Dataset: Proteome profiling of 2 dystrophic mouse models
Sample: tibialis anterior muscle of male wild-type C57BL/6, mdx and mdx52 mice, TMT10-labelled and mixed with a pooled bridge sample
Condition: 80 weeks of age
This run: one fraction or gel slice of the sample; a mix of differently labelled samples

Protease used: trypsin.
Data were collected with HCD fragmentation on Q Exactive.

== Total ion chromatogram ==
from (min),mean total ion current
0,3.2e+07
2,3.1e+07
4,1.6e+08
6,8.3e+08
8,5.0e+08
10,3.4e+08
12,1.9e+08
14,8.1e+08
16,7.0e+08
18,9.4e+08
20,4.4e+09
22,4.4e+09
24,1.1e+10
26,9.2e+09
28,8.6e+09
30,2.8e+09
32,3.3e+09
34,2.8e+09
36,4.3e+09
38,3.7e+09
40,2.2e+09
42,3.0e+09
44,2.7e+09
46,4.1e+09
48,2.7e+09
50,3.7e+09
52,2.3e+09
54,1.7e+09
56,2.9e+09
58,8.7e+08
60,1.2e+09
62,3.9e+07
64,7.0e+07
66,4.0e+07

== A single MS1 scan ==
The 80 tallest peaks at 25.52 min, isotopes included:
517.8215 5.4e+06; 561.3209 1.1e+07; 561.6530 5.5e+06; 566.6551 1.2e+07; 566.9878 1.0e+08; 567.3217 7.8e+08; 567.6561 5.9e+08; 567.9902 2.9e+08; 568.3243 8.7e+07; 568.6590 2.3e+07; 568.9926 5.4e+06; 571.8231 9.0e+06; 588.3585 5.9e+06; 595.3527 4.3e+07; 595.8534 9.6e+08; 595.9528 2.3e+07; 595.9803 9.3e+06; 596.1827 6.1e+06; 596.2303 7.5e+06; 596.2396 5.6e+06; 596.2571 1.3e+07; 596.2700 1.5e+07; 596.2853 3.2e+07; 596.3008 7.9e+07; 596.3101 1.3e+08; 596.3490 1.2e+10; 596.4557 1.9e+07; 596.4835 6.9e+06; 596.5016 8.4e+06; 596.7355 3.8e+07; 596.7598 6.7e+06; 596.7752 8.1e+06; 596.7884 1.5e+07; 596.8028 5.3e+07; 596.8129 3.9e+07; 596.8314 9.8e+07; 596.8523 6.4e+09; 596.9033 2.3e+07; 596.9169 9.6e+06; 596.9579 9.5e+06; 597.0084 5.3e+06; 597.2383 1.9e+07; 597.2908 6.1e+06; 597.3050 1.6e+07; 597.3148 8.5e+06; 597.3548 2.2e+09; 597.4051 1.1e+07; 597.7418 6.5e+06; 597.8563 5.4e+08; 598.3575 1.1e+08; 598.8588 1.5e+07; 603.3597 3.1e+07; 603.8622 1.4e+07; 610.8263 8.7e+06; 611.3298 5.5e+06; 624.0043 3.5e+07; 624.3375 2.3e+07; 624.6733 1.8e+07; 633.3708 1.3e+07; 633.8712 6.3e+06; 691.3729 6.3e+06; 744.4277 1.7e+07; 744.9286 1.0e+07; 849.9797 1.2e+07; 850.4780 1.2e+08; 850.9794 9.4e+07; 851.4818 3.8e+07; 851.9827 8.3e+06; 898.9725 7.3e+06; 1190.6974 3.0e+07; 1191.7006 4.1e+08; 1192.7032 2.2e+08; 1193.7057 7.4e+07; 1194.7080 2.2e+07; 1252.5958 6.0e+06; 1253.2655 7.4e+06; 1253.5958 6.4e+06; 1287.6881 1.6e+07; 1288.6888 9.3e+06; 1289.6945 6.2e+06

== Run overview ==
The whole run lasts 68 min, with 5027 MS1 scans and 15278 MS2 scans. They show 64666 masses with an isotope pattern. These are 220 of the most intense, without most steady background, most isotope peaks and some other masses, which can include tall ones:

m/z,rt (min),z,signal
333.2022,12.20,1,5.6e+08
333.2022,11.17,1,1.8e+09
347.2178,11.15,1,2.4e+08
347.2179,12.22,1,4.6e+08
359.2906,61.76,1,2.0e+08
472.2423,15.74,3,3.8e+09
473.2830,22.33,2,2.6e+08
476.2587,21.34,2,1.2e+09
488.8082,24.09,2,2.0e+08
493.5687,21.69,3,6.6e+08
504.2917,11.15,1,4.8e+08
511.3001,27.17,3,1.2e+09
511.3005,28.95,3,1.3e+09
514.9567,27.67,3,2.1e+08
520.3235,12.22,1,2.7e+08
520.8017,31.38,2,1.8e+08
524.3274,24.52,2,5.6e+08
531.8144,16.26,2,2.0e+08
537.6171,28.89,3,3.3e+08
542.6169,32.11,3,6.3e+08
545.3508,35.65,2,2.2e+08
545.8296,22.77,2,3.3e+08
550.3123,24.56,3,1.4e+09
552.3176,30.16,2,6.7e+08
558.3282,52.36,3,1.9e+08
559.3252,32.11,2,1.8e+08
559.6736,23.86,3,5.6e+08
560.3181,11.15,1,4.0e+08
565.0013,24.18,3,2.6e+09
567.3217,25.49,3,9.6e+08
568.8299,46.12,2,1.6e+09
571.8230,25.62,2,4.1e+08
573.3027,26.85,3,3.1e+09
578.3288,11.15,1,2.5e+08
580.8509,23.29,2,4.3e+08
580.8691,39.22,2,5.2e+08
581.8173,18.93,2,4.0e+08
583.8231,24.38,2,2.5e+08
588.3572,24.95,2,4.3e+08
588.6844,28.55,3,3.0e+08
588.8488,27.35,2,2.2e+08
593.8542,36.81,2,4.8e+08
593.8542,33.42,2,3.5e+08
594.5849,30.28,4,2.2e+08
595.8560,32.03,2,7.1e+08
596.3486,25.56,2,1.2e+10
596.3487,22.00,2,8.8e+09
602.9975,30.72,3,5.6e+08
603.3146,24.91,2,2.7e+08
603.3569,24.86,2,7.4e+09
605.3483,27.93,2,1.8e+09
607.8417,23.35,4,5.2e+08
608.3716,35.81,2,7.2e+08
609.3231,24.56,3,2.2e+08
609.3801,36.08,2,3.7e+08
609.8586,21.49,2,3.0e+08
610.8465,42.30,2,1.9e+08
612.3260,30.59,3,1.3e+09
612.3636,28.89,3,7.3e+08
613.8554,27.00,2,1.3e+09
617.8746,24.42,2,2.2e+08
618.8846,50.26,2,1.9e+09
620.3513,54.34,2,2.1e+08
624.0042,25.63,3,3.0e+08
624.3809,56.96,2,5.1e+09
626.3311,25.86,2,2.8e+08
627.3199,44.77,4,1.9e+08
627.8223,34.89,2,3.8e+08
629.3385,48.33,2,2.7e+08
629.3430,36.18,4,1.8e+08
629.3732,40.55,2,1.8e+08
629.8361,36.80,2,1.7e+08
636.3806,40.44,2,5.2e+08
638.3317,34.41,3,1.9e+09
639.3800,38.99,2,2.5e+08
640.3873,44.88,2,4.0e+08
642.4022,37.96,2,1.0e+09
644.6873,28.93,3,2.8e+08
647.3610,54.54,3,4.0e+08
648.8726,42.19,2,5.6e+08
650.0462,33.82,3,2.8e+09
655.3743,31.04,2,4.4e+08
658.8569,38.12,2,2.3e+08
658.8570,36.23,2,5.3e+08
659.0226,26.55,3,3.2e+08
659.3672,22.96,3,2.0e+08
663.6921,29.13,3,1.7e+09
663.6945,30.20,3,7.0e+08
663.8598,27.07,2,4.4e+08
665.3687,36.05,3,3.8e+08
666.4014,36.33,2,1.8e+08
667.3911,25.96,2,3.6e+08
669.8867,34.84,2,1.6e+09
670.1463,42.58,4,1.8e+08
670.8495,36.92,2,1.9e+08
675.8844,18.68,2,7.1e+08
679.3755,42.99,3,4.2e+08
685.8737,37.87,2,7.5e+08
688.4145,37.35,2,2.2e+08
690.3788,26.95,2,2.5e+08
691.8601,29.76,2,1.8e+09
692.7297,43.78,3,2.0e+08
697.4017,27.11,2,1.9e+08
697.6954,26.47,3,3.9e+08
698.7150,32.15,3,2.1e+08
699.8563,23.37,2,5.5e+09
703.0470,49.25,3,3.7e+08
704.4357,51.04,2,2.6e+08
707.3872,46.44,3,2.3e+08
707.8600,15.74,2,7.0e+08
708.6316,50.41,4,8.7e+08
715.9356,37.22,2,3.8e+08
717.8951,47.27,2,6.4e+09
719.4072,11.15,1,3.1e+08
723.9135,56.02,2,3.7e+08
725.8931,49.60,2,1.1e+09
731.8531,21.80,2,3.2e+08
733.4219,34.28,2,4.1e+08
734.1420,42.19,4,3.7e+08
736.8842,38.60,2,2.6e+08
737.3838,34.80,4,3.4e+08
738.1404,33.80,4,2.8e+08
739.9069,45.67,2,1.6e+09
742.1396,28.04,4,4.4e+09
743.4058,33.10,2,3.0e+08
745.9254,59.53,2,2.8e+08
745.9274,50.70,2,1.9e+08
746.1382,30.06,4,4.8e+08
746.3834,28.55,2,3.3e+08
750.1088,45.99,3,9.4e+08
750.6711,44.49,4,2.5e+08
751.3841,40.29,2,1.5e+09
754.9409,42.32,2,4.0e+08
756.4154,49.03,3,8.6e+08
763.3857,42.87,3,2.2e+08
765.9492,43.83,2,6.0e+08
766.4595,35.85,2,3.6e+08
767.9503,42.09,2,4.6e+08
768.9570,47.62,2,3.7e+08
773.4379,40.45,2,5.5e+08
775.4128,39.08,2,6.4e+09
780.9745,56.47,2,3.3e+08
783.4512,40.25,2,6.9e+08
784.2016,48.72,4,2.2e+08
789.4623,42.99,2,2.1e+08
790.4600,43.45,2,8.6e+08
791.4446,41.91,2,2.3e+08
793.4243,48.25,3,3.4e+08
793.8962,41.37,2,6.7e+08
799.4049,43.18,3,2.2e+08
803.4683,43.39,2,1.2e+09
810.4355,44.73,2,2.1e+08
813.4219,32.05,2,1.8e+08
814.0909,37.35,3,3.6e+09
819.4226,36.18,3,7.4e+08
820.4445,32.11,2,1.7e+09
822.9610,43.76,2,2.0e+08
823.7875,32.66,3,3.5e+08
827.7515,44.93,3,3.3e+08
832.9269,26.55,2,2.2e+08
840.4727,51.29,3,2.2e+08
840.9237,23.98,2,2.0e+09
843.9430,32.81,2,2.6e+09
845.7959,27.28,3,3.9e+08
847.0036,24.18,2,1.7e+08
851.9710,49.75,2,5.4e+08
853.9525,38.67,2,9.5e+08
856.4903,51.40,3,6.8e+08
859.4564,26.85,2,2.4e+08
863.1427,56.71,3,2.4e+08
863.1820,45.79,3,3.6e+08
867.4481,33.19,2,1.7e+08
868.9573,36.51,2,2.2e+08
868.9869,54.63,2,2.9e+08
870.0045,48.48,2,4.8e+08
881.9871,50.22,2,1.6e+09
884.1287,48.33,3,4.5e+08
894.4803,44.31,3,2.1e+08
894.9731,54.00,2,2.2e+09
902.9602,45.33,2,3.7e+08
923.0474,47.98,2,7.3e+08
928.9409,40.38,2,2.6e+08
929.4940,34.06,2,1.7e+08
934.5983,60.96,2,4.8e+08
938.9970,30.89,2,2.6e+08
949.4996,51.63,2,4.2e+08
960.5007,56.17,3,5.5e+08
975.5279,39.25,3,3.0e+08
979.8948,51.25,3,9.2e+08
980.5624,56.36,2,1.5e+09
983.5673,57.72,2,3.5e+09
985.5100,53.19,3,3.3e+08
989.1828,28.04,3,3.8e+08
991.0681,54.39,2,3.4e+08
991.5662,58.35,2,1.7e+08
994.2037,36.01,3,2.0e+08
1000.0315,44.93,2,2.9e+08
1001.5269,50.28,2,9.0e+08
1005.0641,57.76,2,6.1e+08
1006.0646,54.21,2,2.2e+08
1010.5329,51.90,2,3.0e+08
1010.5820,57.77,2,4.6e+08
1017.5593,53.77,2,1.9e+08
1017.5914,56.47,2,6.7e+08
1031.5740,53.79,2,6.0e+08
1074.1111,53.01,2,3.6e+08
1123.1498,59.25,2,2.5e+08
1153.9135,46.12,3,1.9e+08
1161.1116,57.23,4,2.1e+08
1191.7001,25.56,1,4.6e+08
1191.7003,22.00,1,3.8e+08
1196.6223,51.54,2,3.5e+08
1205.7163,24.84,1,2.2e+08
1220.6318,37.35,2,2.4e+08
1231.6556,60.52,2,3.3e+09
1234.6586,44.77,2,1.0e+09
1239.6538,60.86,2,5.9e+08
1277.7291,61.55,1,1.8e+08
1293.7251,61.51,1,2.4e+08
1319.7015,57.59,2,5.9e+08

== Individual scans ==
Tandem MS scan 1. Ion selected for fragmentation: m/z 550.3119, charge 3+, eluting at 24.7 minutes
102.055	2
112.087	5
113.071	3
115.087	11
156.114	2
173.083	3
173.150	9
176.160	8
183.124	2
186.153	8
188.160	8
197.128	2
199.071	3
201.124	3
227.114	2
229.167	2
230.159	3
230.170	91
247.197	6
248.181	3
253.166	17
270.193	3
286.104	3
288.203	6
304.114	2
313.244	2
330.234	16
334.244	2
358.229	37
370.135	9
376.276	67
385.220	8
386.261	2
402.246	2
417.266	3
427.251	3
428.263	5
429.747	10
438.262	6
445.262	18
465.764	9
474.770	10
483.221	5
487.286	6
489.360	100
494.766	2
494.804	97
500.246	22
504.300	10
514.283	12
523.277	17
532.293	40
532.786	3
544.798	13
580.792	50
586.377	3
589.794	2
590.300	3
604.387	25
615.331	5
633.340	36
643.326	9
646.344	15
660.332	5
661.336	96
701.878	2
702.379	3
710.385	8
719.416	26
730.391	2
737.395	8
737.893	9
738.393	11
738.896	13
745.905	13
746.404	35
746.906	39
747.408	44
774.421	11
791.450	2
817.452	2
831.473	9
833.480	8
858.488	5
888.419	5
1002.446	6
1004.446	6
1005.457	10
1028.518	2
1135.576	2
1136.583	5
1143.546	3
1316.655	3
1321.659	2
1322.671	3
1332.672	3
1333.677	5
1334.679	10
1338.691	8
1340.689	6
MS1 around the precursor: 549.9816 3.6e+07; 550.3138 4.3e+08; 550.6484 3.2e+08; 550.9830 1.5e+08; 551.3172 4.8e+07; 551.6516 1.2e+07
Sequence: [TMT6plex]-QSSEIRDDIK[TMT6plex]
Match confidence: fairly confident
Could also be: none
Protein: Nebulin (Neb, A0A571BF58)
Fragment assignments:
102.055	immonium E
112.087	immonium R-NH3
230.170	whole tag
270.193	internal-IR
286.104	internal-SSE-H2O
304.114	internal-SSE
330.234	a1
358.229	b1
376.276	y1
385.220	internal-IRD
417.266	a2
427.251	b2-H2O
429.747	y5-NH3++
438.262	y5++
445.262	b2
465.764	b6++
489.360	y2
494.804	y6++
500.246	internal-IRDD
504.300	a3
514.283	b3-H2O
523.277	b7++
532.293	b3
580.792	b8++
586.377	y3-H2O
604.387	y3
633.340	a4
643.326	b4-H2O
661.336	b4
719.416	y4
774.421	b5
858.488	y5-NH3
1028.518	b7-NH3
1143.546	b8-NH3

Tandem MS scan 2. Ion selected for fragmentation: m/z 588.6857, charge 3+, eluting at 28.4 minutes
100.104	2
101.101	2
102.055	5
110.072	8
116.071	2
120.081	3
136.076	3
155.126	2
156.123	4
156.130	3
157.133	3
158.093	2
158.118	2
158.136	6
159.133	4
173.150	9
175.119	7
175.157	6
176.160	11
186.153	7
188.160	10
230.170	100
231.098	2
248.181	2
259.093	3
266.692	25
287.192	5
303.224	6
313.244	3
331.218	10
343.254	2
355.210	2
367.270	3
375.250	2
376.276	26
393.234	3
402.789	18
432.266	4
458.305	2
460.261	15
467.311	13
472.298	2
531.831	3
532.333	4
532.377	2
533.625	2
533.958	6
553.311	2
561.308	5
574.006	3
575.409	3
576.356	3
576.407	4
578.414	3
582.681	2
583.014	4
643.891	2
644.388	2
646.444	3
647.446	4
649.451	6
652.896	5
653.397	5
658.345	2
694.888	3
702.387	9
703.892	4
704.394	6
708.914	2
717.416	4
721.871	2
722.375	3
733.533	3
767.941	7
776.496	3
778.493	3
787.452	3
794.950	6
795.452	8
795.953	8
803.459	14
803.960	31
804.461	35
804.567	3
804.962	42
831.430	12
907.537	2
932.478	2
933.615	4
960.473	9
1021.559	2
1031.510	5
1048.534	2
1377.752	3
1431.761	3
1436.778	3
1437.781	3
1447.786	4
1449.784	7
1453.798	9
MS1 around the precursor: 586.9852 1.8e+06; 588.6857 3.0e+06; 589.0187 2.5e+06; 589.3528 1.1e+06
Sequence: [TMT6plex]-TEELEEAK[TMT6plex]K[TMT6plex]
Match confidence: confident
Could also be: none
Protein: Myosin-4 (Myh4, Q5SX39) (or a close relative)
Fragment assignments:
102.055	immonium E
230.170	whole tag
303.224	a1
331.218	b1
367.270	y2++
376.276	y1
402.789	y3++
432.266	a2
458.305	y4-H2O++
460.261	b2
467.311	y4++
531.831	y5++
532.333	y5++ M+1
561.308	a3
582.681	precursor-H2O+++
583.014	precursor-NH3+++
643.891	y7-H2O++
644.388	y7-NH3++
652.896	y7++
653.397	y7++ M+1
694.888	b8++
702.387	b4
717.416	y8++
733.533	y2
804.567	y3
831.430	b5
932.478	a6
933.615	y4
960.473	b6
1031.510	b7

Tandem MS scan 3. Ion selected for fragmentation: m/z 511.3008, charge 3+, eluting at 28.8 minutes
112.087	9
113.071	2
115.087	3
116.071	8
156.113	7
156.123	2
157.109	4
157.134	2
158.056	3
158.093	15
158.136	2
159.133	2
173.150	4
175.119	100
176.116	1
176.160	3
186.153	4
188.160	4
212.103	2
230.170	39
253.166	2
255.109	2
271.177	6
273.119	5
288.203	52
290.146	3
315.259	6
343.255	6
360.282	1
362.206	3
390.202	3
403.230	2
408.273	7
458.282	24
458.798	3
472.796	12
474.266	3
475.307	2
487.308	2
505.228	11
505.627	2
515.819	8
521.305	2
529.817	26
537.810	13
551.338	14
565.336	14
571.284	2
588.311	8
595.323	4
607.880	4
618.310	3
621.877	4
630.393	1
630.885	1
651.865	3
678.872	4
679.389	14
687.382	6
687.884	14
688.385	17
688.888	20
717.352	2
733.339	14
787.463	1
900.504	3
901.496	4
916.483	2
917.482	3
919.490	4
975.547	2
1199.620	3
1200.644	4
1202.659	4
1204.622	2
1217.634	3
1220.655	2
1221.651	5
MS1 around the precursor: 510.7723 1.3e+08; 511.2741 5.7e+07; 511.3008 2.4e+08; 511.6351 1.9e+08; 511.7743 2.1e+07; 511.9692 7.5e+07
Sequence: [TMT6plex]-LDK[TMT6plex]ENAIDR
Match confidence: tentative
Could also be: [TMT6plex]-LDK[TMT6plex]ENALDR - tentative
Mass alone cannot separate the I and L versions.
Protein: Tropomyosin alpha-1 chain (Tpm1, P58771) (or a close relative)
Fragment assignments, taking the likeliest candidate:
112.087	immonium R-NH3
157.109	y1-H2O
158.093	y1-NH3
175.119	y1
230.170	whole tag
273.119	y2-NH3
290.146	y2
315.259	a1
343.255	b1
403.230	y3
408.273	b3++
458.282	b2
472.796	b4++
474.266	y4
487.308	internal-K[TMT6plex]E
505.627	precursor-NH3+++
521.305	b5-NH3++
529.817	b5++
537.810	y7++
565.336	b6++
571.284	y5-NH3
588.311	y5
595.323	y8++
621.877	b7++
679.389	b8++
717.352	y6

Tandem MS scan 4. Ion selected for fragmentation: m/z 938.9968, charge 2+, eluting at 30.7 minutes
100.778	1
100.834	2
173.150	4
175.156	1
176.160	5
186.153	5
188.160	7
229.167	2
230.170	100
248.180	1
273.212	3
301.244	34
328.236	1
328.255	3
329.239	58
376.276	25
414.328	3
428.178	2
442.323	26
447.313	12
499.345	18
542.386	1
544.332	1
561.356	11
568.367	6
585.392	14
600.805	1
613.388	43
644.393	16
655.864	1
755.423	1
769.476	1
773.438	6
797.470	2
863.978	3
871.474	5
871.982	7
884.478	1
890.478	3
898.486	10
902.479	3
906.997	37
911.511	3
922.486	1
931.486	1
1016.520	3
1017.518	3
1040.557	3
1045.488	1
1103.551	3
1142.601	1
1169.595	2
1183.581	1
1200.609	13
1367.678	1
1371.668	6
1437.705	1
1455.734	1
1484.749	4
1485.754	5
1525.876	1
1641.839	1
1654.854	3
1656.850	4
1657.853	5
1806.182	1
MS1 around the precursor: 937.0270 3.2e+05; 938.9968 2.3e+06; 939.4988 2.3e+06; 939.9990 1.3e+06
Sequence: [TMT6plex]-VLGNPSNEEM[Oxidation]NAK[TMT6plex]
Match confidence: confident
Could also be: none
Protein: Myosin light chain 1/3, skeletal muscle isoform (Myl1, P05977)
Fragment assignments:
230.170	whole tag
301.244	a1
329.239	b1
376.276	y1
414.328	a2
428.178	internal-PSNE
442.323	b2
447.313	y2
499.345	b3
544.332	y3-NH3
561.356	y3
585.392	a4
613.388	b4
644.393	y4-CH4SO
769.476	a6
773.438	y5-CH4SO
797.470	b6
902.479	y6-CH4SO
906.997	precursor-CH4SO++
911.511	b7
1016.520	y7-CH4SO
1017.518	y7-CH4SO M+1
1040.557	b8
1103.551	y8-CH4SO
1169.595	b9
1200.609	y9-CH4SO
1371.668	y11-CH4SO
1484.749	y12-CH4SO
1485.754	y12-CH4SO M+1

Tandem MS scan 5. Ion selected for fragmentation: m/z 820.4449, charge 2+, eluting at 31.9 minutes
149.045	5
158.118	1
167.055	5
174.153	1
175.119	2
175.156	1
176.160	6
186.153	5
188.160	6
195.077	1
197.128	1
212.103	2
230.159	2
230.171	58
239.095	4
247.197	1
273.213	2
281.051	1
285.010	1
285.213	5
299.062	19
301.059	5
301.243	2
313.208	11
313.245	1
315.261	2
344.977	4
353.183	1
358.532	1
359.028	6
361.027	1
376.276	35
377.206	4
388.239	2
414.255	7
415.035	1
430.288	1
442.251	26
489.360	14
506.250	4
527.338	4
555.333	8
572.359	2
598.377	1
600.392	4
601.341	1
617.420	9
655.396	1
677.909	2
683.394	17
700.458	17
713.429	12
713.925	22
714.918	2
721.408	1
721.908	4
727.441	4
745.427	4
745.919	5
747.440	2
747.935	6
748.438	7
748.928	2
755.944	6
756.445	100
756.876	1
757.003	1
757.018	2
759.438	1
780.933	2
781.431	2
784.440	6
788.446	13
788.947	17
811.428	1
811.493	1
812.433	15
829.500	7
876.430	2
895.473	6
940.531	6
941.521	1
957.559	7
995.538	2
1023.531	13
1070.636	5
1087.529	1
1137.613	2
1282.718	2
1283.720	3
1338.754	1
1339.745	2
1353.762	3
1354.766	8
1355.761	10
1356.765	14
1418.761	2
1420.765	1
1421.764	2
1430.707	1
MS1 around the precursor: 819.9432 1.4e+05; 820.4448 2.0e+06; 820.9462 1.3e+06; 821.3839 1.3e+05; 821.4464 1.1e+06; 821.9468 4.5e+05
Sequence: [TMT6plex]-M[Oxidation]ELQEM[Oxidation]QLK[TMT6plex]
Match confidence: fairly confident
Could also be: none
Protein: Tropomyosin beta chain (Tpm2, P58774)
Fragment assignments:
230.171	whole tag
376.276	y1
377.206	b1
442.251	b2-CH4SO
489.360	y2
506.250	b2
555.333	b3-CH4SO
600.392	y3-NH3
617.420	y3
683.394	b4-CH4SO
700.458	y4-CH4SO
788.446	precursor-CH4SO++
788.947	precursor-CH4SO++ M+1
812.433	b5-CH4SO
829.500	y5-CH4SO
876.430	b5
957.559	y6-CH4SO
1070.636	y7-CH4SO
1087.529	b7-CH4SO

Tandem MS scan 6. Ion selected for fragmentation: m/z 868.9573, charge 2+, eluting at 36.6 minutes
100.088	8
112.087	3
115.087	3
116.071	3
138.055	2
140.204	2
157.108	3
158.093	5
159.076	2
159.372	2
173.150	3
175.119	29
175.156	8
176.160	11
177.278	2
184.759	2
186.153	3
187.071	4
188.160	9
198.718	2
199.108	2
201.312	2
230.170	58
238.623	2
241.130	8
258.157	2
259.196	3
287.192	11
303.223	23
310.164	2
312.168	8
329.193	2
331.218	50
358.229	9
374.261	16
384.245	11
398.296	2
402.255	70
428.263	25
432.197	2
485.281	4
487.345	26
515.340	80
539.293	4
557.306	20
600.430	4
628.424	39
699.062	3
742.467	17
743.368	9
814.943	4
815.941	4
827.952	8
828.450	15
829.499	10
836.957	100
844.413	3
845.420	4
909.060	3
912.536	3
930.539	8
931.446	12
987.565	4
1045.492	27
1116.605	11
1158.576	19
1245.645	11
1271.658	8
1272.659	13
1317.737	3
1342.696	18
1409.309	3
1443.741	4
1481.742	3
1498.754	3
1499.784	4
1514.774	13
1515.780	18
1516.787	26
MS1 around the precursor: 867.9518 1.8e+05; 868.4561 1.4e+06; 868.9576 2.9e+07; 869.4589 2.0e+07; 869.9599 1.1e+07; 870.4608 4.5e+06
Sequence: [TMT6plex]-TALINSTGEEVAM[Oxidation]R
Match confidence: confident
Could also be: none
Protein: Prelamin-A/C (Lmna, P48678)
Fragment assignments:
112.087	immonium R-NH3
157.108	y1-H2O
158.093	y1-NH3
159.076	internal-TG
175.119	y1
187.071	internal-GE
230.170	whole tag
258.157	y2-CH4SO
303.223	a1
329.193	y3-CH4SO
331.218	b1
374.261	a2
384.245	b2-H2O
402.255	b2
428.263	y4-CH4SO
487.345	a3
515.340	b3
557.306	y5-CH4SO
600.430	a4
628.424	b4
742.467	b5
743.368	y7-CH4SO
829.499	b6
836.957	precursor-CH4SO++
844.413	y8-CH4SO
912.536	b7-H2O
930.539	b7
931.446	y9-CH4SO
987.565	b8
1045.492	y10-CH4SO
1116.605	b9
1158.576	y11-CH4SO
1245.645	b10
1271.658	y12-CH4SO
1342.696	y13-CH4SO

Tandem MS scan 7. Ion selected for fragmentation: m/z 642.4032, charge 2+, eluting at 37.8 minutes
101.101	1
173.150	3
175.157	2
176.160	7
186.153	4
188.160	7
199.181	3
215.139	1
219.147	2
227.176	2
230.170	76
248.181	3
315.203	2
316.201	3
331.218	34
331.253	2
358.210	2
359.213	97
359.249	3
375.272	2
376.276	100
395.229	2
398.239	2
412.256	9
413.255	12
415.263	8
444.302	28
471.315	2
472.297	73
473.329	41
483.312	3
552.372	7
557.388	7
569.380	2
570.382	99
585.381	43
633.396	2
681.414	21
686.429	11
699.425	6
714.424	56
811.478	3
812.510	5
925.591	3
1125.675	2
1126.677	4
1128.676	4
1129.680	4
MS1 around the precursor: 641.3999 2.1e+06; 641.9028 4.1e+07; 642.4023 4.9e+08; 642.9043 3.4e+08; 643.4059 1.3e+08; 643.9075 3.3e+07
Sequence: [TMT6plex]-EIIEPPK[TMT6plex]
Match confidence: confident
Could also be: none
Protein: Myosin-binding protein C, slow-type (Mybpc1, Q6P6L5)
Fragment assignments:
199.181	internal-II-CO
227.176	internal-II
230.170	whole tag
331.218	a1
359.213	b1
359.249	y1-NH3
376.276	y1
444.302	a2
472.297	b2
473.329	y2
552.372	y3-H2O
557.388	a3
570.382	y3
585.381	b3
633.396	precursor-H2O++
681.414	y4-H2O
686.429	a4
699.425	y4
714.424	b4
811.478	b5
812.510	y5
925.591	y6

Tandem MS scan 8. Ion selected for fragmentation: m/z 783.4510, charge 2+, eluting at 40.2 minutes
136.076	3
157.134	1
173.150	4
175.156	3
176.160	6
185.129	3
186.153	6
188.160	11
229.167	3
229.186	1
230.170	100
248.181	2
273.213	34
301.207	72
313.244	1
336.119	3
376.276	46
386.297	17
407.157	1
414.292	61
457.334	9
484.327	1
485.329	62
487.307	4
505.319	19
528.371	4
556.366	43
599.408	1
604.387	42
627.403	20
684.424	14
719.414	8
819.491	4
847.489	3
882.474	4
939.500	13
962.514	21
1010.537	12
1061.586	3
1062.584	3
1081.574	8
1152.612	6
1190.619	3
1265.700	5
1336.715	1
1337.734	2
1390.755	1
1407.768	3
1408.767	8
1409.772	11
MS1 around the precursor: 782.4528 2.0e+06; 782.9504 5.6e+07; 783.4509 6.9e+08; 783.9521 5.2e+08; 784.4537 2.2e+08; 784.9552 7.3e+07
Sequence: [TMT6plex]-ALAAAGYDVEK[TMT6plex]
Match confidence: confident
Could also be: none
Protein: Histone H1.2 (H1-2, P15864) (or a close relative)
Fragment assignments:
136.076	immonium Y
157.134	internal-LA-CO
185.129	internal-LA
230.170	whole tag
273.213	a1
301.207	b1
336.119	internal-GYD
376.276	y1
386.297	a2
407.157	internal-AGYD
414.292	b2
457.334	a3
485.329	b3
487.307	y2-H2O
505.319	y2
528.371	a4
556.366	b4
599.408	a5
604.387	y3
627.403	b5
684.424	b6
719.414	y4
819.491	a7
847.489	b7
882.474	y5
939.500	y6
962.514	b8
1010.537	y7
1061.586	b9
1062.584	b9 M+1
1081.574	y8
1152.612	y9
1190.619	b10
1265.700	y10

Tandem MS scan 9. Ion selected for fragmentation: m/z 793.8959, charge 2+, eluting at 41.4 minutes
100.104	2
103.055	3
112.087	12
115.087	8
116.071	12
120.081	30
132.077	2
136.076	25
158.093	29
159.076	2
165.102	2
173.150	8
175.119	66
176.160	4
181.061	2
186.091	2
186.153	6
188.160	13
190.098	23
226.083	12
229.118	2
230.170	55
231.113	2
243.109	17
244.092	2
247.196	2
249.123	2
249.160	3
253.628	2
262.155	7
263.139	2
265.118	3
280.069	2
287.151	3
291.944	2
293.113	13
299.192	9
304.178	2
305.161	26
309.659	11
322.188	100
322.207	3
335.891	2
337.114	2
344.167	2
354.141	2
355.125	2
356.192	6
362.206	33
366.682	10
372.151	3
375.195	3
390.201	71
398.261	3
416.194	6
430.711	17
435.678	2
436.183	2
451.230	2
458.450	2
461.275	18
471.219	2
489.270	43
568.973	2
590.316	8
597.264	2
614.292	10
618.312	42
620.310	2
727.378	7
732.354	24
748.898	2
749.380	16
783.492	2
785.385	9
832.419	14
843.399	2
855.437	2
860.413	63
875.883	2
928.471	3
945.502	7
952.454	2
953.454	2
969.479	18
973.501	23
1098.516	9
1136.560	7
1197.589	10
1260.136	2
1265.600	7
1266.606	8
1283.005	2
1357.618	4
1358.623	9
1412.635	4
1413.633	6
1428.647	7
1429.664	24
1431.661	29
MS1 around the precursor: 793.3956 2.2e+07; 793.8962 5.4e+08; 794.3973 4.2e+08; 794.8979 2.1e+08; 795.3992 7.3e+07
Sequence: [TMT6plex]-C[Carbamidomethyl]VENQIYEFR
Match confidence: confident
Could also be: none
Protein: Titin (Ttn, A2ASS6)
Fragment assignments:
112.087	immonium R-NH3
120.081	immonium F
136.076	immonium Y
158.093	y1-NH3
175.119	y1
226.083	internal-EN-H2O
229.118	internal-VE
230.170	whole tag
243.109	internal-NQ
244.092	internal-EN
265.118	internal-YE-CO
293.113	internal-YE
304.178	y2-H2O
305.161	y2-NH3
322.188	y2
354.141	internal-ENQ-H2O
356.192	internal-NQI
362.206	a1
372.151	internal-ENQ
390.201	b1
451.230	y3
461.275	a2
471.219	internal-VENQ
489.270	b2
590.316	a3
597.264	y4-NH3
614.292	y4
618.312	b3
727.378	y5
732.354	b4
785.385	precursor-NH3++
832.419	a5
855.437	y6
860.413	b5
945.502	a6
952.454	y7-NH3
953.454	y7-NH3 M+1
969.479	y7
973.501	b6
1098.516	y8
1136.560	b7
1197.589	y9
1265.600	b8
1266.606	b8 M+1

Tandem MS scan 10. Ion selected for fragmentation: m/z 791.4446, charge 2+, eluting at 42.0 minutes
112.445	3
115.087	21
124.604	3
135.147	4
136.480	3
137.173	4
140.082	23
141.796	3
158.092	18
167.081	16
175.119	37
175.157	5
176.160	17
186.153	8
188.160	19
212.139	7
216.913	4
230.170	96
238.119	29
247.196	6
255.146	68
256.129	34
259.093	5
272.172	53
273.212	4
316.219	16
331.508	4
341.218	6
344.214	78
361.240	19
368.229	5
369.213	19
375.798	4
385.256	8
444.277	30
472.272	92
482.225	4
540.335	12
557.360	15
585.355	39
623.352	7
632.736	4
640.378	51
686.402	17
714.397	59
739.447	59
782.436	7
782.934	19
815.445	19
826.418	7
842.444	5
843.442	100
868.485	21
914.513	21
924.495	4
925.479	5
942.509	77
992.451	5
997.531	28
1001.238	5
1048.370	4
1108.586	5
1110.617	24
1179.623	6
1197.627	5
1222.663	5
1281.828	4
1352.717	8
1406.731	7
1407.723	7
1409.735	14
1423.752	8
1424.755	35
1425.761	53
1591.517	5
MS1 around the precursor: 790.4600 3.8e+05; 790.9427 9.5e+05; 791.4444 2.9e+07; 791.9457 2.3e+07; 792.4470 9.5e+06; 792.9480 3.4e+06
Sequence: [TMT6plex]-NQLEEVPSALPR
Match confidence: confident
Could also be: none
Protein: Prolargin (Prelp, Q9JK53)
Fragment assignments:
158.092	y1-NH3
175.119	y1
230.170	whole tag
238.119	internal-PSA-H2O
255.146	y2-NH3
256.129	internal-PSA
259.093	internal-EE
272.172	y2
316.219	a1
344.214	b1
368.229	y3-NH3
369.213	internal-PSAL
385.256	y3
444.277	a2
472.272	b2
557.360	a3
585.355	b3
623.352	y6-NH3
640.378	y6
686.402	a4
714.397	b4
739.447	y7
782.436	precursor-H2O++
782.934	precursor-NH3++
815.445	a5
826.418	b5-NH3
843.442	b5
868.485	y8
914.513	a6
924.495	b6-H2O
925.479	b6-NH3
942.509	b6
997.531	y9
1108.586	b8-H2O
1110.617	y10
1179.623	b9-H2O
1197.627	b9

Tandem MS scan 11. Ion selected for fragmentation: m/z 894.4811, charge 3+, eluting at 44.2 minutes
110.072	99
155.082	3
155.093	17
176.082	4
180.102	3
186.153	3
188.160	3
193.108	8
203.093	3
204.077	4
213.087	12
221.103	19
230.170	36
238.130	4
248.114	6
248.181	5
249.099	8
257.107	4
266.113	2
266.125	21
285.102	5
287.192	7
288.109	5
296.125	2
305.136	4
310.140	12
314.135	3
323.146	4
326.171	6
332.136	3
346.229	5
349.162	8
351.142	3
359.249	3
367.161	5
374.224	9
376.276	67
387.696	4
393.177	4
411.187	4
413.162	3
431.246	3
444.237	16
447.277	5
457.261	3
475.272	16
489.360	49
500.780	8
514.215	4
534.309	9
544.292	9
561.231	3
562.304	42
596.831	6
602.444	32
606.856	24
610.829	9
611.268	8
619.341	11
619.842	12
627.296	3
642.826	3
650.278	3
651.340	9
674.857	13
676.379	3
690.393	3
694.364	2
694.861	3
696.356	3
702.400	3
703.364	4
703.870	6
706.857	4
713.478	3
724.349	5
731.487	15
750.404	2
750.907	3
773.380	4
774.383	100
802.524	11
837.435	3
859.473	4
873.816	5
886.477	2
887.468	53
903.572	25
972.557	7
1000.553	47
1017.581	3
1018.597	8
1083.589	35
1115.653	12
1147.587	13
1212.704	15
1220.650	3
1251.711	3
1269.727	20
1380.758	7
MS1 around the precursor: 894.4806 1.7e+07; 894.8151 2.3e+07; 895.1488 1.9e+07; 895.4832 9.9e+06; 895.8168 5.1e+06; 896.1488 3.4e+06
Sequence: [TMT6plex]-GSTSPDLLM[Oxidation]HQGPPDTAEIIK[TMT6plex]
Match confidence: confident
Could also be: none
Protein: Alpha-ketoglutarate dehydrogenase component 4 (Kgd4, Q9CQX8)
Fragment assignments:
110.072	immonium H
155.082	internal-GP
213.087	internal-PD
230.170	whole tag
238.130	internal-HQ-CO
257.107	internal-M[Oxidation]H-CO
266.125	internal-HQ
285.102	internal-M[Oxidation]H
287.192	b1
296.125	internal-PDT-H2O
310.140	internal-PPD
314.135	internal-PDT
323.146	internal-HQG
326.171	internal-PDL
346.229	a2
359.249	y1-NH3
367.161	internal-GPPD
374.224	b2
376.276	y1
411.187	internal-PPDT
413.162	internal-M[Oxidation]HQ
447.277	a3
457.261	b3-H2O
475.272	b3
489.360	y2
514.215	internal-PDTAE
534.309	a4
544.292	b4-H2O
562.304	b4
602.444	y3
606.856	y9++
611.268	internal-PPDTAE
627.296	internal-PDTAEI
642.826	b10++
690.393	y11-H2O++
706.857	b11++
713.478	y4-H2O
731.487	y4
774.383	b6
802.524	y5
859.473	a7
887.468	b7
903.572	y6
972.557	a8
1000.553	b8
1018.597	y7
1083.589	b9-CH4SO
1115.653	y8
1147.587	b9
1212.704	y9
1220.650	b10-CH4SO
1251.711	y10-H2O
1269.727	y10
1380.758	y11-NH3

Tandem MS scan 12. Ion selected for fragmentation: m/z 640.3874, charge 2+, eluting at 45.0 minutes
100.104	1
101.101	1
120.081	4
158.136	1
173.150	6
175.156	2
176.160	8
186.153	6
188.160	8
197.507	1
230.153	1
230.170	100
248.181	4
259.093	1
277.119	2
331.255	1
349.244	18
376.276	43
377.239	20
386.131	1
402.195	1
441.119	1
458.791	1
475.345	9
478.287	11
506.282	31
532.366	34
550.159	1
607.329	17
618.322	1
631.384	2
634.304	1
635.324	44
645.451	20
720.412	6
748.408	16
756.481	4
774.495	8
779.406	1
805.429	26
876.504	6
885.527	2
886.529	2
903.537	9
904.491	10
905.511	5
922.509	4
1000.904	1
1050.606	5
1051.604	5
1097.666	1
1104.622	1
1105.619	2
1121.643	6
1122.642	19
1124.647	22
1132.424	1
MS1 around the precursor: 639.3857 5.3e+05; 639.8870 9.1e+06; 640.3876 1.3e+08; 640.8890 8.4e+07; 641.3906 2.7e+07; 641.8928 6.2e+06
Sequence: [TMT6plex]-FEELGVK[TMT6plex]
Match confidence: confident
Could also be: none
Protein: Lactoylglutathione lyase (Glo1, Q9CPU0)
Fragment assignments:
120.081	immonium F
230.170	whole tag
259.093	internal-EE
349.244	a1
376.276	y1
377.239	b1
475.345	y2
478.287	a2
506.282	b2
532.366	y3
607.329	a3
631.384	precursor-H2O++
635.324	b3
645.451	y4
720.412	a4
748.408	b4
756.481	y5-H2O
774.495	y5
805.429	b5
876.504	a6
885.527	y6-H2O
903.537	y6
904.491	b6

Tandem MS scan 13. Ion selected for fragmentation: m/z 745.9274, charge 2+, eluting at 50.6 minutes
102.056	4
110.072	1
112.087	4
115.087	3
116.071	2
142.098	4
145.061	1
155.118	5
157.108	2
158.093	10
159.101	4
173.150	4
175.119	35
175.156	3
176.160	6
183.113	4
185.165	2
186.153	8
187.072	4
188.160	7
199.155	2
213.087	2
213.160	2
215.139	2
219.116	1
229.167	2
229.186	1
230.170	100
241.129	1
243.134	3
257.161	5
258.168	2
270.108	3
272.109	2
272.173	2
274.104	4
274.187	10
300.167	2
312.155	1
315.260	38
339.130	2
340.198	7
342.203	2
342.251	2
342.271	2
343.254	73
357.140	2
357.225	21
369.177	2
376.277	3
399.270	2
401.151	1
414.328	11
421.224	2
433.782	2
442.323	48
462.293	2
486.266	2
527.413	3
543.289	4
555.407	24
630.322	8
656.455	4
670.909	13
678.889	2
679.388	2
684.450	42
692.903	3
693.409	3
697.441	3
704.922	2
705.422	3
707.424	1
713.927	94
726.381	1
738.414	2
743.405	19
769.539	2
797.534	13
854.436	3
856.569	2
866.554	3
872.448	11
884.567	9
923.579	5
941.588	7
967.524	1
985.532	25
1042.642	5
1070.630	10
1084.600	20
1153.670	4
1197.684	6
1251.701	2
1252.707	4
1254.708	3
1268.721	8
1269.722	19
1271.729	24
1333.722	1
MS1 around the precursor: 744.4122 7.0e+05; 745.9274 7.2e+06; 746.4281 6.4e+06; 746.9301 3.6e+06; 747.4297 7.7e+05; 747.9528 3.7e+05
Sequence: [TMT6plex]-LVLELSGEM[Oxidation]VR
Match confidence: confident
Could also be: none
Protein: NADH dehydrogenase [ubiquinone] iron-sulfur protein 2, mitochondrial (Ndufs2, Q91WD5)
Fragment assignments:
102.056	immonium E
112.087	immonium R-NH3
157.108	y1-H2O
158.093	y1-NH3
175.119	y1
230.170	whole tag
257.161	y2-NH3
274.104	internal-SGE
274.187	y2
315.260	a1
342.203	internal-VLE
343.254	b1
357.225	y3-CH4SO
414.328	a2
421.224	y3
442.323	b2
486.266	y4-CH4SO
527.413	a3
543.289	y5-CH4SO
555.407	b3
630.322	y6-CH4SO
656.455	a4
684.450	b4
713.927	precursor-CH4SO++
743.405	y7-CH4SO
769.539	a5
797.534	b5
856.569	a6
866.554	b6-H2O
872.448	y8-CH4SO
884.567	b6
923.579	b7-H2O
941.588	b7
985.532	y9-CH4SO
1042.642	a8
1070.630	b8
1084.600	y10-CH4SO
1153.670	b9-CH4SO

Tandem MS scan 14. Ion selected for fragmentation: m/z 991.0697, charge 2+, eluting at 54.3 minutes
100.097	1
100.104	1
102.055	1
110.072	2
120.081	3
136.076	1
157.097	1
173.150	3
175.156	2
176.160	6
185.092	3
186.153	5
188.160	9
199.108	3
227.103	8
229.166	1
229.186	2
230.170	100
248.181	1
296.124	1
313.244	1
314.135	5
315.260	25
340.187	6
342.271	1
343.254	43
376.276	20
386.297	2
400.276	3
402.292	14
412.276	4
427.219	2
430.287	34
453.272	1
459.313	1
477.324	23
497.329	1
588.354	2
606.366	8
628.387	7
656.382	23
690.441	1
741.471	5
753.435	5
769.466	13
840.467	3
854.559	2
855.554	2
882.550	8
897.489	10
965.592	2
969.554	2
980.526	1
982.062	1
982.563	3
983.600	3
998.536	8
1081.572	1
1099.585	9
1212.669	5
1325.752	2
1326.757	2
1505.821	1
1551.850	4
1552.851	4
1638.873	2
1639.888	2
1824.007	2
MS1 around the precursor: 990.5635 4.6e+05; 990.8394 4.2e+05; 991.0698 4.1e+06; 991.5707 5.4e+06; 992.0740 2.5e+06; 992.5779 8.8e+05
Sequence: [TMT6plex]-LSPELLTTGSFETK[TMT6plex]
Match confidence: confident
Could also be: none
Protein: Hexokinase-2 (Hk2, O08528)
Fragment assignments:
102.055	immonium E
120.081	immonium F
157.097	internal-SP-CO
185.092	internal-SP
199.108	internal-PE-CO
227.103	internal-PE
230.170	whole tag
296.124	internal-SPE-H2O
314.135	internal-SPE
315.260	a1
340.187	internal-PEL
343.254	b1
376.276	y1
402.292	a2
412.276	b2-H2O
427.219	internal-SPEL
430.287	b2
453.272	internal-PELL
459.313	y2-H2O
477.324	y2
588.354	y3-H2O
606.366	y3
628.387	a4
656.382	b4
741.471	a5
753.435	y4
769.466	b5
840.467	y5
854.559	a6
882.550	b6
897.489	y6
965.592	b7-H2O
980.526	y7-H2O
982.062	precursor-H2O++
982.563	precursor-NH3++
983.600	b7
998.536	y7
1081.572	y8-H2O
1099.585	y8
1212.669	y9
1325.752	y10
1326.757	y10 M+1
1551.850	y12
1552.851	y12 M+1
1638.873	y13
1639.888	y13 M+1

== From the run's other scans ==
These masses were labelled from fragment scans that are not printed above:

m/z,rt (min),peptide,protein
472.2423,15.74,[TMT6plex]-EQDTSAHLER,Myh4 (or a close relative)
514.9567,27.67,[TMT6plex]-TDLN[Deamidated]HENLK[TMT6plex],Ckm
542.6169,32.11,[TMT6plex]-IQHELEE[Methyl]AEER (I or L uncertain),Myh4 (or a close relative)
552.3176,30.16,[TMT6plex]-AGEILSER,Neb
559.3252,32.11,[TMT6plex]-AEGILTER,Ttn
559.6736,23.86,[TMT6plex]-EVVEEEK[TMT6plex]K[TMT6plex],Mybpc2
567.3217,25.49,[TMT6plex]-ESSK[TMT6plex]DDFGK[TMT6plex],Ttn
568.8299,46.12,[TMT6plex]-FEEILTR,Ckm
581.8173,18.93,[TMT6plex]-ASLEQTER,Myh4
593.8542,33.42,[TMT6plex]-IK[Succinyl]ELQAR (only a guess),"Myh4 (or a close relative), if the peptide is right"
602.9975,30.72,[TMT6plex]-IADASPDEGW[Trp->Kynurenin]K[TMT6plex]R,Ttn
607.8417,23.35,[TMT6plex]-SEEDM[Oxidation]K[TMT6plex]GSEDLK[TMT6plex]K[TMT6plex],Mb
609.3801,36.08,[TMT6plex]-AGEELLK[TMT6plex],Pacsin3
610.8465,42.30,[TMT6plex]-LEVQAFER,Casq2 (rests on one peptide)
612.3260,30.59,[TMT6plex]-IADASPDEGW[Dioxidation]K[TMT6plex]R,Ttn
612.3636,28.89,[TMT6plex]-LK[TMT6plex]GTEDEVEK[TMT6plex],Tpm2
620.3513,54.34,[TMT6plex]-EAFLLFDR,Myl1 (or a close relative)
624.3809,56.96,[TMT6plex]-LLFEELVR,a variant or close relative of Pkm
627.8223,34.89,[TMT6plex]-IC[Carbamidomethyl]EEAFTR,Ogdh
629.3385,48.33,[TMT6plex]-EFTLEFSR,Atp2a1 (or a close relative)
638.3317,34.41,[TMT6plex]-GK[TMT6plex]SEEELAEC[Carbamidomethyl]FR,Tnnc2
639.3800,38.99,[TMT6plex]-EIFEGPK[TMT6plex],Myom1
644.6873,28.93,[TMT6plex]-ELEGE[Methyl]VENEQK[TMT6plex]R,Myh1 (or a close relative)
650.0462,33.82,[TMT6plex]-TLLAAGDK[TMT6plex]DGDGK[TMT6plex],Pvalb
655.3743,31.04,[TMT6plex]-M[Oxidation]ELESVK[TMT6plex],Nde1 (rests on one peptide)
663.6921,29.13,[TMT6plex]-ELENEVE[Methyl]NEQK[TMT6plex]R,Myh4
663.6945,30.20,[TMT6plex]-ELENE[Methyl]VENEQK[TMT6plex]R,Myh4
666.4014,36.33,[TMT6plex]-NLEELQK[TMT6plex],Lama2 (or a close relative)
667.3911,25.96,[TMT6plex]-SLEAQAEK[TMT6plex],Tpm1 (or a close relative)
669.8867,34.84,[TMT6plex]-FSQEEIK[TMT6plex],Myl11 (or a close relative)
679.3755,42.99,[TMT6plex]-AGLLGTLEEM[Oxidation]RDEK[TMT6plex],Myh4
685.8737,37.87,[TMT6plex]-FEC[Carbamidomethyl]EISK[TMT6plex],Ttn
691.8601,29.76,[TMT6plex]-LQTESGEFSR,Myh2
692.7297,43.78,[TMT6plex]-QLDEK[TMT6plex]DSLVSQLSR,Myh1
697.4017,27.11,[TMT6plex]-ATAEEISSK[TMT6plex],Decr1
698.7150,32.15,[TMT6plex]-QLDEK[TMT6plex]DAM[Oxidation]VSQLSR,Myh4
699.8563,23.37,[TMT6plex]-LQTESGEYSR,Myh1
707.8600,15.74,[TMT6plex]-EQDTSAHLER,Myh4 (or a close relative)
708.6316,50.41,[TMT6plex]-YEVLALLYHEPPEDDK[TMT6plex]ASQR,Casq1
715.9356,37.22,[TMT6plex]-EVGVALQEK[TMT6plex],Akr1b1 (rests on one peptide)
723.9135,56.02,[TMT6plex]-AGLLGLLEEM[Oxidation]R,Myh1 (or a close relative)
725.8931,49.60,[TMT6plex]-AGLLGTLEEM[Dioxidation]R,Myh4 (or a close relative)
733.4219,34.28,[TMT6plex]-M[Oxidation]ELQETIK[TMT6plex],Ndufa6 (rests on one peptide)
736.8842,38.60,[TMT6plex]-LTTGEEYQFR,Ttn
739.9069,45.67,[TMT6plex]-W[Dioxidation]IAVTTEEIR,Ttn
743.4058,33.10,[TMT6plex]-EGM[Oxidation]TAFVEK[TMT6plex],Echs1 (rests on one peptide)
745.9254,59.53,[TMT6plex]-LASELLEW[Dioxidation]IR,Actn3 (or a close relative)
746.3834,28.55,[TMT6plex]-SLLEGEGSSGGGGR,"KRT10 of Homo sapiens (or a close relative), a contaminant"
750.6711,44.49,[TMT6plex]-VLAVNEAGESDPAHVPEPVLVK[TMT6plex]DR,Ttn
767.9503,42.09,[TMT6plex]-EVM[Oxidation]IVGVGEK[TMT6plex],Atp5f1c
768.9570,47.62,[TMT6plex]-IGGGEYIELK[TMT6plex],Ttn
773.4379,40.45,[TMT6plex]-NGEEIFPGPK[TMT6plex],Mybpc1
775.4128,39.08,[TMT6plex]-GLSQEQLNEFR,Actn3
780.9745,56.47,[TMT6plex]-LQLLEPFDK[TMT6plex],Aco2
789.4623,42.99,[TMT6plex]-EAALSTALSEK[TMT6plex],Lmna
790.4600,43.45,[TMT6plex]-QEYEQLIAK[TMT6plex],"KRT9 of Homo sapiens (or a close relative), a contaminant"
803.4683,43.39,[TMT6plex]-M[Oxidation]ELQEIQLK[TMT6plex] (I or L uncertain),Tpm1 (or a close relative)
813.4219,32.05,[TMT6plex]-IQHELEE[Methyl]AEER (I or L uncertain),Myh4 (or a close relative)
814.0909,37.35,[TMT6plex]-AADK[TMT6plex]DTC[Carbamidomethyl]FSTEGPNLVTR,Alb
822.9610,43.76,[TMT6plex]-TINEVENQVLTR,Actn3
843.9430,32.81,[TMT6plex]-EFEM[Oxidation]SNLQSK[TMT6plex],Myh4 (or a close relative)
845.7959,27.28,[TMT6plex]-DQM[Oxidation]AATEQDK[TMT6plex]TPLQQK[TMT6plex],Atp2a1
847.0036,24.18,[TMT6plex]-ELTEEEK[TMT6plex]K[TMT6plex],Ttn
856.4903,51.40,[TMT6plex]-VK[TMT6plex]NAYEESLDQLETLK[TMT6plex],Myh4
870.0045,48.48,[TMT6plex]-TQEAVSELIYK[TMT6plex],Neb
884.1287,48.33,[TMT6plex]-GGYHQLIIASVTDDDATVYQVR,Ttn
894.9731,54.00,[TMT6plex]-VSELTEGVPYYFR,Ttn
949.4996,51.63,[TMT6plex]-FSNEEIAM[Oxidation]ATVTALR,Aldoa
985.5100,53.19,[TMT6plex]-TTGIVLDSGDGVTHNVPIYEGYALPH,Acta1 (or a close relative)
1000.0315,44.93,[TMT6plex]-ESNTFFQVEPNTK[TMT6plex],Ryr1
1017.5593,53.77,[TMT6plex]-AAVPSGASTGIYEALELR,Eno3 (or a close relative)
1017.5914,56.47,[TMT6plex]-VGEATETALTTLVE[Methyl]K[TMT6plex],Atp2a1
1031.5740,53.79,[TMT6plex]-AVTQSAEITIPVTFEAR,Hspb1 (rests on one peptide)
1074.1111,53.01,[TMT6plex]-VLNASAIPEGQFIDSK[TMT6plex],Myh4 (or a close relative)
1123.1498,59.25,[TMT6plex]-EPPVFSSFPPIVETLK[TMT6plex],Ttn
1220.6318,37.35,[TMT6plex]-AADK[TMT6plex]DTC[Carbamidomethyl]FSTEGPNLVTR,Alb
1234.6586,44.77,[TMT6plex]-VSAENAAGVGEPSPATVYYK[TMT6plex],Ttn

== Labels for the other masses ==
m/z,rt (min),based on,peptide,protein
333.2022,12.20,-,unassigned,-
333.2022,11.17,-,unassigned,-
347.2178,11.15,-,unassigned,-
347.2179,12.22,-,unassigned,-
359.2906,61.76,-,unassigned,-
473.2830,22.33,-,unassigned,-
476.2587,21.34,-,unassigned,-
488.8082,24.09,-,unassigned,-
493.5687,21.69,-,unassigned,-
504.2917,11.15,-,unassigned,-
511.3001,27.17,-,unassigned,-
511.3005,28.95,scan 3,[TMT6plex]-LDK[TMT6plex]ENAIDR (I or L uncertain),Tpm1 (or a close relative)
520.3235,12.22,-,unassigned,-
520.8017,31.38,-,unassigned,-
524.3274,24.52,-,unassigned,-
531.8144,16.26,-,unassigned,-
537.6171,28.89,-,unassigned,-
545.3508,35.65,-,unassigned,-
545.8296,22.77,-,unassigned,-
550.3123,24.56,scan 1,[TMT6plex]-QSSEIRDDIK[TMT6plex],Neb
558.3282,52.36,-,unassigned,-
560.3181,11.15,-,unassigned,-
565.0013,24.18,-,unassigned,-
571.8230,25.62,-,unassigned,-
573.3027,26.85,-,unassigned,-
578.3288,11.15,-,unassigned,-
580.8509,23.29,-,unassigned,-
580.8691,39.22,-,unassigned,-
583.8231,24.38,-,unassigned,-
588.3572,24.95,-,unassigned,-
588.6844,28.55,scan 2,[TMT6plex]-TEELEEAK[TMT6plex]K[TMT6plex],Myh4 (or a close relative)
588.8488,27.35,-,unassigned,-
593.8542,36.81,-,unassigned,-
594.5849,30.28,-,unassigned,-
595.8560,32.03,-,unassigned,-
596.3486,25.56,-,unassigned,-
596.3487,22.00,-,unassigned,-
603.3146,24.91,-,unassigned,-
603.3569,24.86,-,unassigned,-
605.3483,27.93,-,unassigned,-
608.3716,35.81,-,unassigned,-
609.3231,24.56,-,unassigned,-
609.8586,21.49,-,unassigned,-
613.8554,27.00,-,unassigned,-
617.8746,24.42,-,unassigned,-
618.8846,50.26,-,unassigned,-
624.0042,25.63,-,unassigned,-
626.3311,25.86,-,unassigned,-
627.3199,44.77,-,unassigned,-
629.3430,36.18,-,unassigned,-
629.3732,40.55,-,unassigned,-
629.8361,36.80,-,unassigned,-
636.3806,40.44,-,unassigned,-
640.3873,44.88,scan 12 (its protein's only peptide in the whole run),[TMT6plex]-FEELGVK[TMT6plex],Glo1 (rests on one peptide)
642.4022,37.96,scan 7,[TMT6plex]-EIIEPPK[TMT6plex],Mybpc1
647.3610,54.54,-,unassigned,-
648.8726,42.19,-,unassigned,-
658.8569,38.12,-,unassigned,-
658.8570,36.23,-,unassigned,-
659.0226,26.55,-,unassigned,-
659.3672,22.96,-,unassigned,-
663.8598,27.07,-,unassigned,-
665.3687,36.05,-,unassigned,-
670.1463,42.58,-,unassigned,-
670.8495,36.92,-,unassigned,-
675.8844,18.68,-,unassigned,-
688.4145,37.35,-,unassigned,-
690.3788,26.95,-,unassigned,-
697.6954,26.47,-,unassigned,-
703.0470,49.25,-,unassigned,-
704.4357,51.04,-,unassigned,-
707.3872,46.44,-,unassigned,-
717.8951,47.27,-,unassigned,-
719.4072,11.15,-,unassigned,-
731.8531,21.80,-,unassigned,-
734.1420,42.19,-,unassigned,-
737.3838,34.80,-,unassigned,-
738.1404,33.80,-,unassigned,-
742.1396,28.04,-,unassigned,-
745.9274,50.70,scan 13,[TMT6plex]-LVLELSGEM[Oxidation]VR,Ndufs2
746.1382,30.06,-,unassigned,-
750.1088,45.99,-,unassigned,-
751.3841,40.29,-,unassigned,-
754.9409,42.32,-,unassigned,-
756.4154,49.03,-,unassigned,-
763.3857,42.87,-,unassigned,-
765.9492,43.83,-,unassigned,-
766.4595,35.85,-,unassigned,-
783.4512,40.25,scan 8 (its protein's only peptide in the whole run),[TMT6plex]-ALAAAGYDVEK[TMT6plex],H1-2 (or a close relative) (rests on one peptide)
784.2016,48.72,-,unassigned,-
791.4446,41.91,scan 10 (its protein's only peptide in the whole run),[TMT6plex]-NQLEEVPSALPR,Prelp (rests on one peptide)
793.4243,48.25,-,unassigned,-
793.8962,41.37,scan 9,[TMT6plex]-C[Carbamidomethyl]VENQIYEFR,Ttn
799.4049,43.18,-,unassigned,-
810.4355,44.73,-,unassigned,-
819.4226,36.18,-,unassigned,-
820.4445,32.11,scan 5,[TMT6plex]-M[Oxidation]ELQEM[Oxidation]QLK[TMT6plex],Tpm2
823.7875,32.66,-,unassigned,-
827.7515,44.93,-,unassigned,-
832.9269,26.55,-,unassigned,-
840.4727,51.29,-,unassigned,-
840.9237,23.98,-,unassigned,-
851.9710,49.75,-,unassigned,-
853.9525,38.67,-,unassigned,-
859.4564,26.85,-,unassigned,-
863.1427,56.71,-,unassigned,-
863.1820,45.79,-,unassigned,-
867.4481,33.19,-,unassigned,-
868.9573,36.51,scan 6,[TMT6plex]-TALINSTGEEVAM[Oxidation]R,Lmna
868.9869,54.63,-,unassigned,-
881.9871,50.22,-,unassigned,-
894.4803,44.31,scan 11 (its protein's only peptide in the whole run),[TMT6plex]-GSTSPDLLM[Oxidation]HQGPPDTAEIIK[TMT6plex],Kgd4 (rests on one peptide)
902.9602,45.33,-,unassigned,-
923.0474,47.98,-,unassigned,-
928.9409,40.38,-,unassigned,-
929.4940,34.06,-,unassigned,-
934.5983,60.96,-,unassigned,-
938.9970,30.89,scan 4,[TMT6plex]-VLGNPSNEEM[Oxidation]NAK[TMT6plex],Myl1
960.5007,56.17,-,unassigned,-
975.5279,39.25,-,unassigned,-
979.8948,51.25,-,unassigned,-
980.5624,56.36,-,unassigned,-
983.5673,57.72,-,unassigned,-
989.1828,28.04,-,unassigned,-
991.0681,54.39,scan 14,[TMT6plex]-LSPELLTTGSFETK[TMT6plex],Hk2
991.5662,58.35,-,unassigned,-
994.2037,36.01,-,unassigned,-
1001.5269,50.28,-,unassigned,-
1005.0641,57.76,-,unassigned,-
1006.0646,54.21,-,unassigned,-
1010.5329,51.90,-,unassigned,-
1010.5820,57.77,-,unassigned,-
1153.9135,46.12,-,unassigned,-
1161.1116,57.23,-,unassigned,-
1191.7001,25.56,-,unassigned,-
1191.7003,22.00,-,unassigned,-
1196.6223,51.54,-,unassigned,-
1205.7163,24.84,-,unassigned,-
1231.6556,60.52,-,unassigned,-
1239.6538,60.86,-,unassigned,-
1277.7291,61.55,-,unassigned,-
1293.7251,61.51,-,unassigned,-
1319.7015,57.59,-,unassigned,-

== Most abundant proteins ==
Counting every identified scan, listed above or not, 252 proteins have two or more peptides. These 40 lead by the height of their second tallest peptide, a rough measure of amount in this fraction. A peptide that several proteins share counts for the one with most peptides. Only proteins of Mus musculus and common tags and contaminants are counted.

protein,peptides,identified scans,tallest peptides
"Myosin-4 (Myh4, Q5SX39)",88,179,3.8e+09 2.6e+09 1.7e+09
"Titin (Ttn, A2ASS6)",246,305,2.2e+09 1.6e+09 1.3e+09
"Tropomyosin alpha-1 chain (Tpm1, P58771)",24,55,1.3e+09 1.2e+09 7.3e+08
"Tropomyosin beta chain (Tpm2, P58774)",12,25,1.7e+09 7.3e+08 7.9e+07
"Nebulin (Neb, A0A571BF58)",62,73,1.4e+09 6.7e+08 4.8e+08
"Myosin-binding protein C, fast-type (Mybpc2, Q5XKE0)",16,21,1.4e+09 5.6e+08 4.1e+07
"Myosin-binding protein C, slow-type (Mybpc1, Q6P6L5)",14,21,1.0e+09 5.5e+08 1.6e+08
"Sarcoplasmic/endoplasmic reticulum calcium ATPase 1 (Atp2a1, Q8R429)",19,29,6.7e+08 3.9e+08 2.7e+08
"Myosin-1 (Myh1, Q5SX40)",25,47,5.5e+09 3.7e+08 2.8e+08
"Actin, alpha skeletal muscle (Acta1, P68134)",14,20,1.0e+09 3.3e+08 2.4e+08
"Alpha-actinin-3 (Actn3, O88990)",26,48,6.4e+09 2.8e+08 2.0e+08
"Creatine kinase M-type (Ckm, P07310)",13,23,1.6e+09 2.1e+08 7.1e+07
"Myosin light chain 1/3, skeletal muscle isoform (Myl1, P05977)",8,13,2.6e+08 2.1e+08 3.8e+07
"Prelamin-A/C (Lmna, P48678)",5,8,2.2e+08 2.1e+08 2.4e+07
"Ryanodine receptor 1 (Ryr1, E9PZQ0)",10,12,2.9e+08 1.6e+08 1.4e+08
"Fructose-bisphosphate aldolase A (Aldoa, P05064)",9,11,4.2e+08 1.6e+08 1.6e+08
"Myosin regulatory light chain 11 (Myl11, P97457)",12,22,1.6e+09 1.5e+08 1.1e+08
"Troponin C, skeletal muscle (Tnnc2, P20801)",7,15,1.9e+09 1.4e+08 2.8e+07
"Myomesin-1 (Myom1, Q62234)",15,16,2.5e+08 1.2e+08 3.0e+07
"Beta-enolase (Eno3, P21550)",12,13,1.9e+08 1.2e+08 5.9e+07
"Parvalbumin alpha (Pvalb, P32848)",5,12,2.8e+09 1.2e+08 5.6e+07
"Calsequestrin-1 (Casq1, O09165)",7,9,8.7e+08 1.2e+08 1.1e+07
"2-oxoglutarate dehydrogenase complex component E1 (Ogdh, Q60597)",5,7,3.8e+08 1.1e+08 1.2e+07
"Glycogen phosphorylase, muscle form (Pygm, Q9WUB3)",21,24,1.2e+08 9.3e+07 2.3e+07
"NADH dehydrogenase [ubiquinone] iron-sulfur protein 2, mitochondrial (Ndufs2, Q91WD5)",2,5,1.9e+08 8.7e+07
"Alpha-actinin-2 (Actn2, Q9JI91)",15,22,5.4e+08 7.8e+07 5.7e+07
"Plectin (Plec, Q9QXS1)",25,28,1.6e+08 6.8e+07 6.7e+07
"SH3 domain-binding glutamic acid-rich protein (Sh3bgr, Q9WUZ7)",3,3,1.6e+08 5.9e+07 6.7e+06
"Laminin subunit alpha-2 (Lama2, Q60675)",5,6,1.8e+08 5.8e+07 8.4e+06
"Neurofilament light polypeptide (Nefl, P08551)",3,3,7.4e+07 5.7e+07 1.1e+07
"Glutathione S-transferase Mu 2 (Gstm2, P15626)",4,5,7.7e+07 5.6e+07 2.4e+07
"Protein kinase C and casein kinase II substrate protein 3 (Pacsin3, Q99JB8)",2,2,3.7e+08 5.6e+07
"Albumin (Alb, P07724)",14,19,3.6e+09 5.5e+07 8.3e+06
"Pyruvate kinase PKM (Pkm, P52480)",12,16,5.1e+09 5.2e+07 2.2e+07
"Myoglobin (Mb, P04247)",3,4,5.2e+08 4.9e+07 3.2e+07
"Myomesin-3 (Myom3, A2ABU4)",3,4,5.9e+07 4.7e+07 3.1e+06
"Glyceraldehyde-3-phosphate dehydrogenase (Gapdh, P16858)",5,9,7.3e+07 4.5e+07 3.7e+07
"Myomesin 2 (Myom2, Q14BI5)",11,15,6.3e+07 4.4e+07 3.1e+07
"Hexokinase-2 (Hk2, O08528)",2,4,3.4e+08 4.1e+07
"Obscurin (Obscn, A2AAJ9)",19,19,1.1e+08 3.5e+07 2.5e+07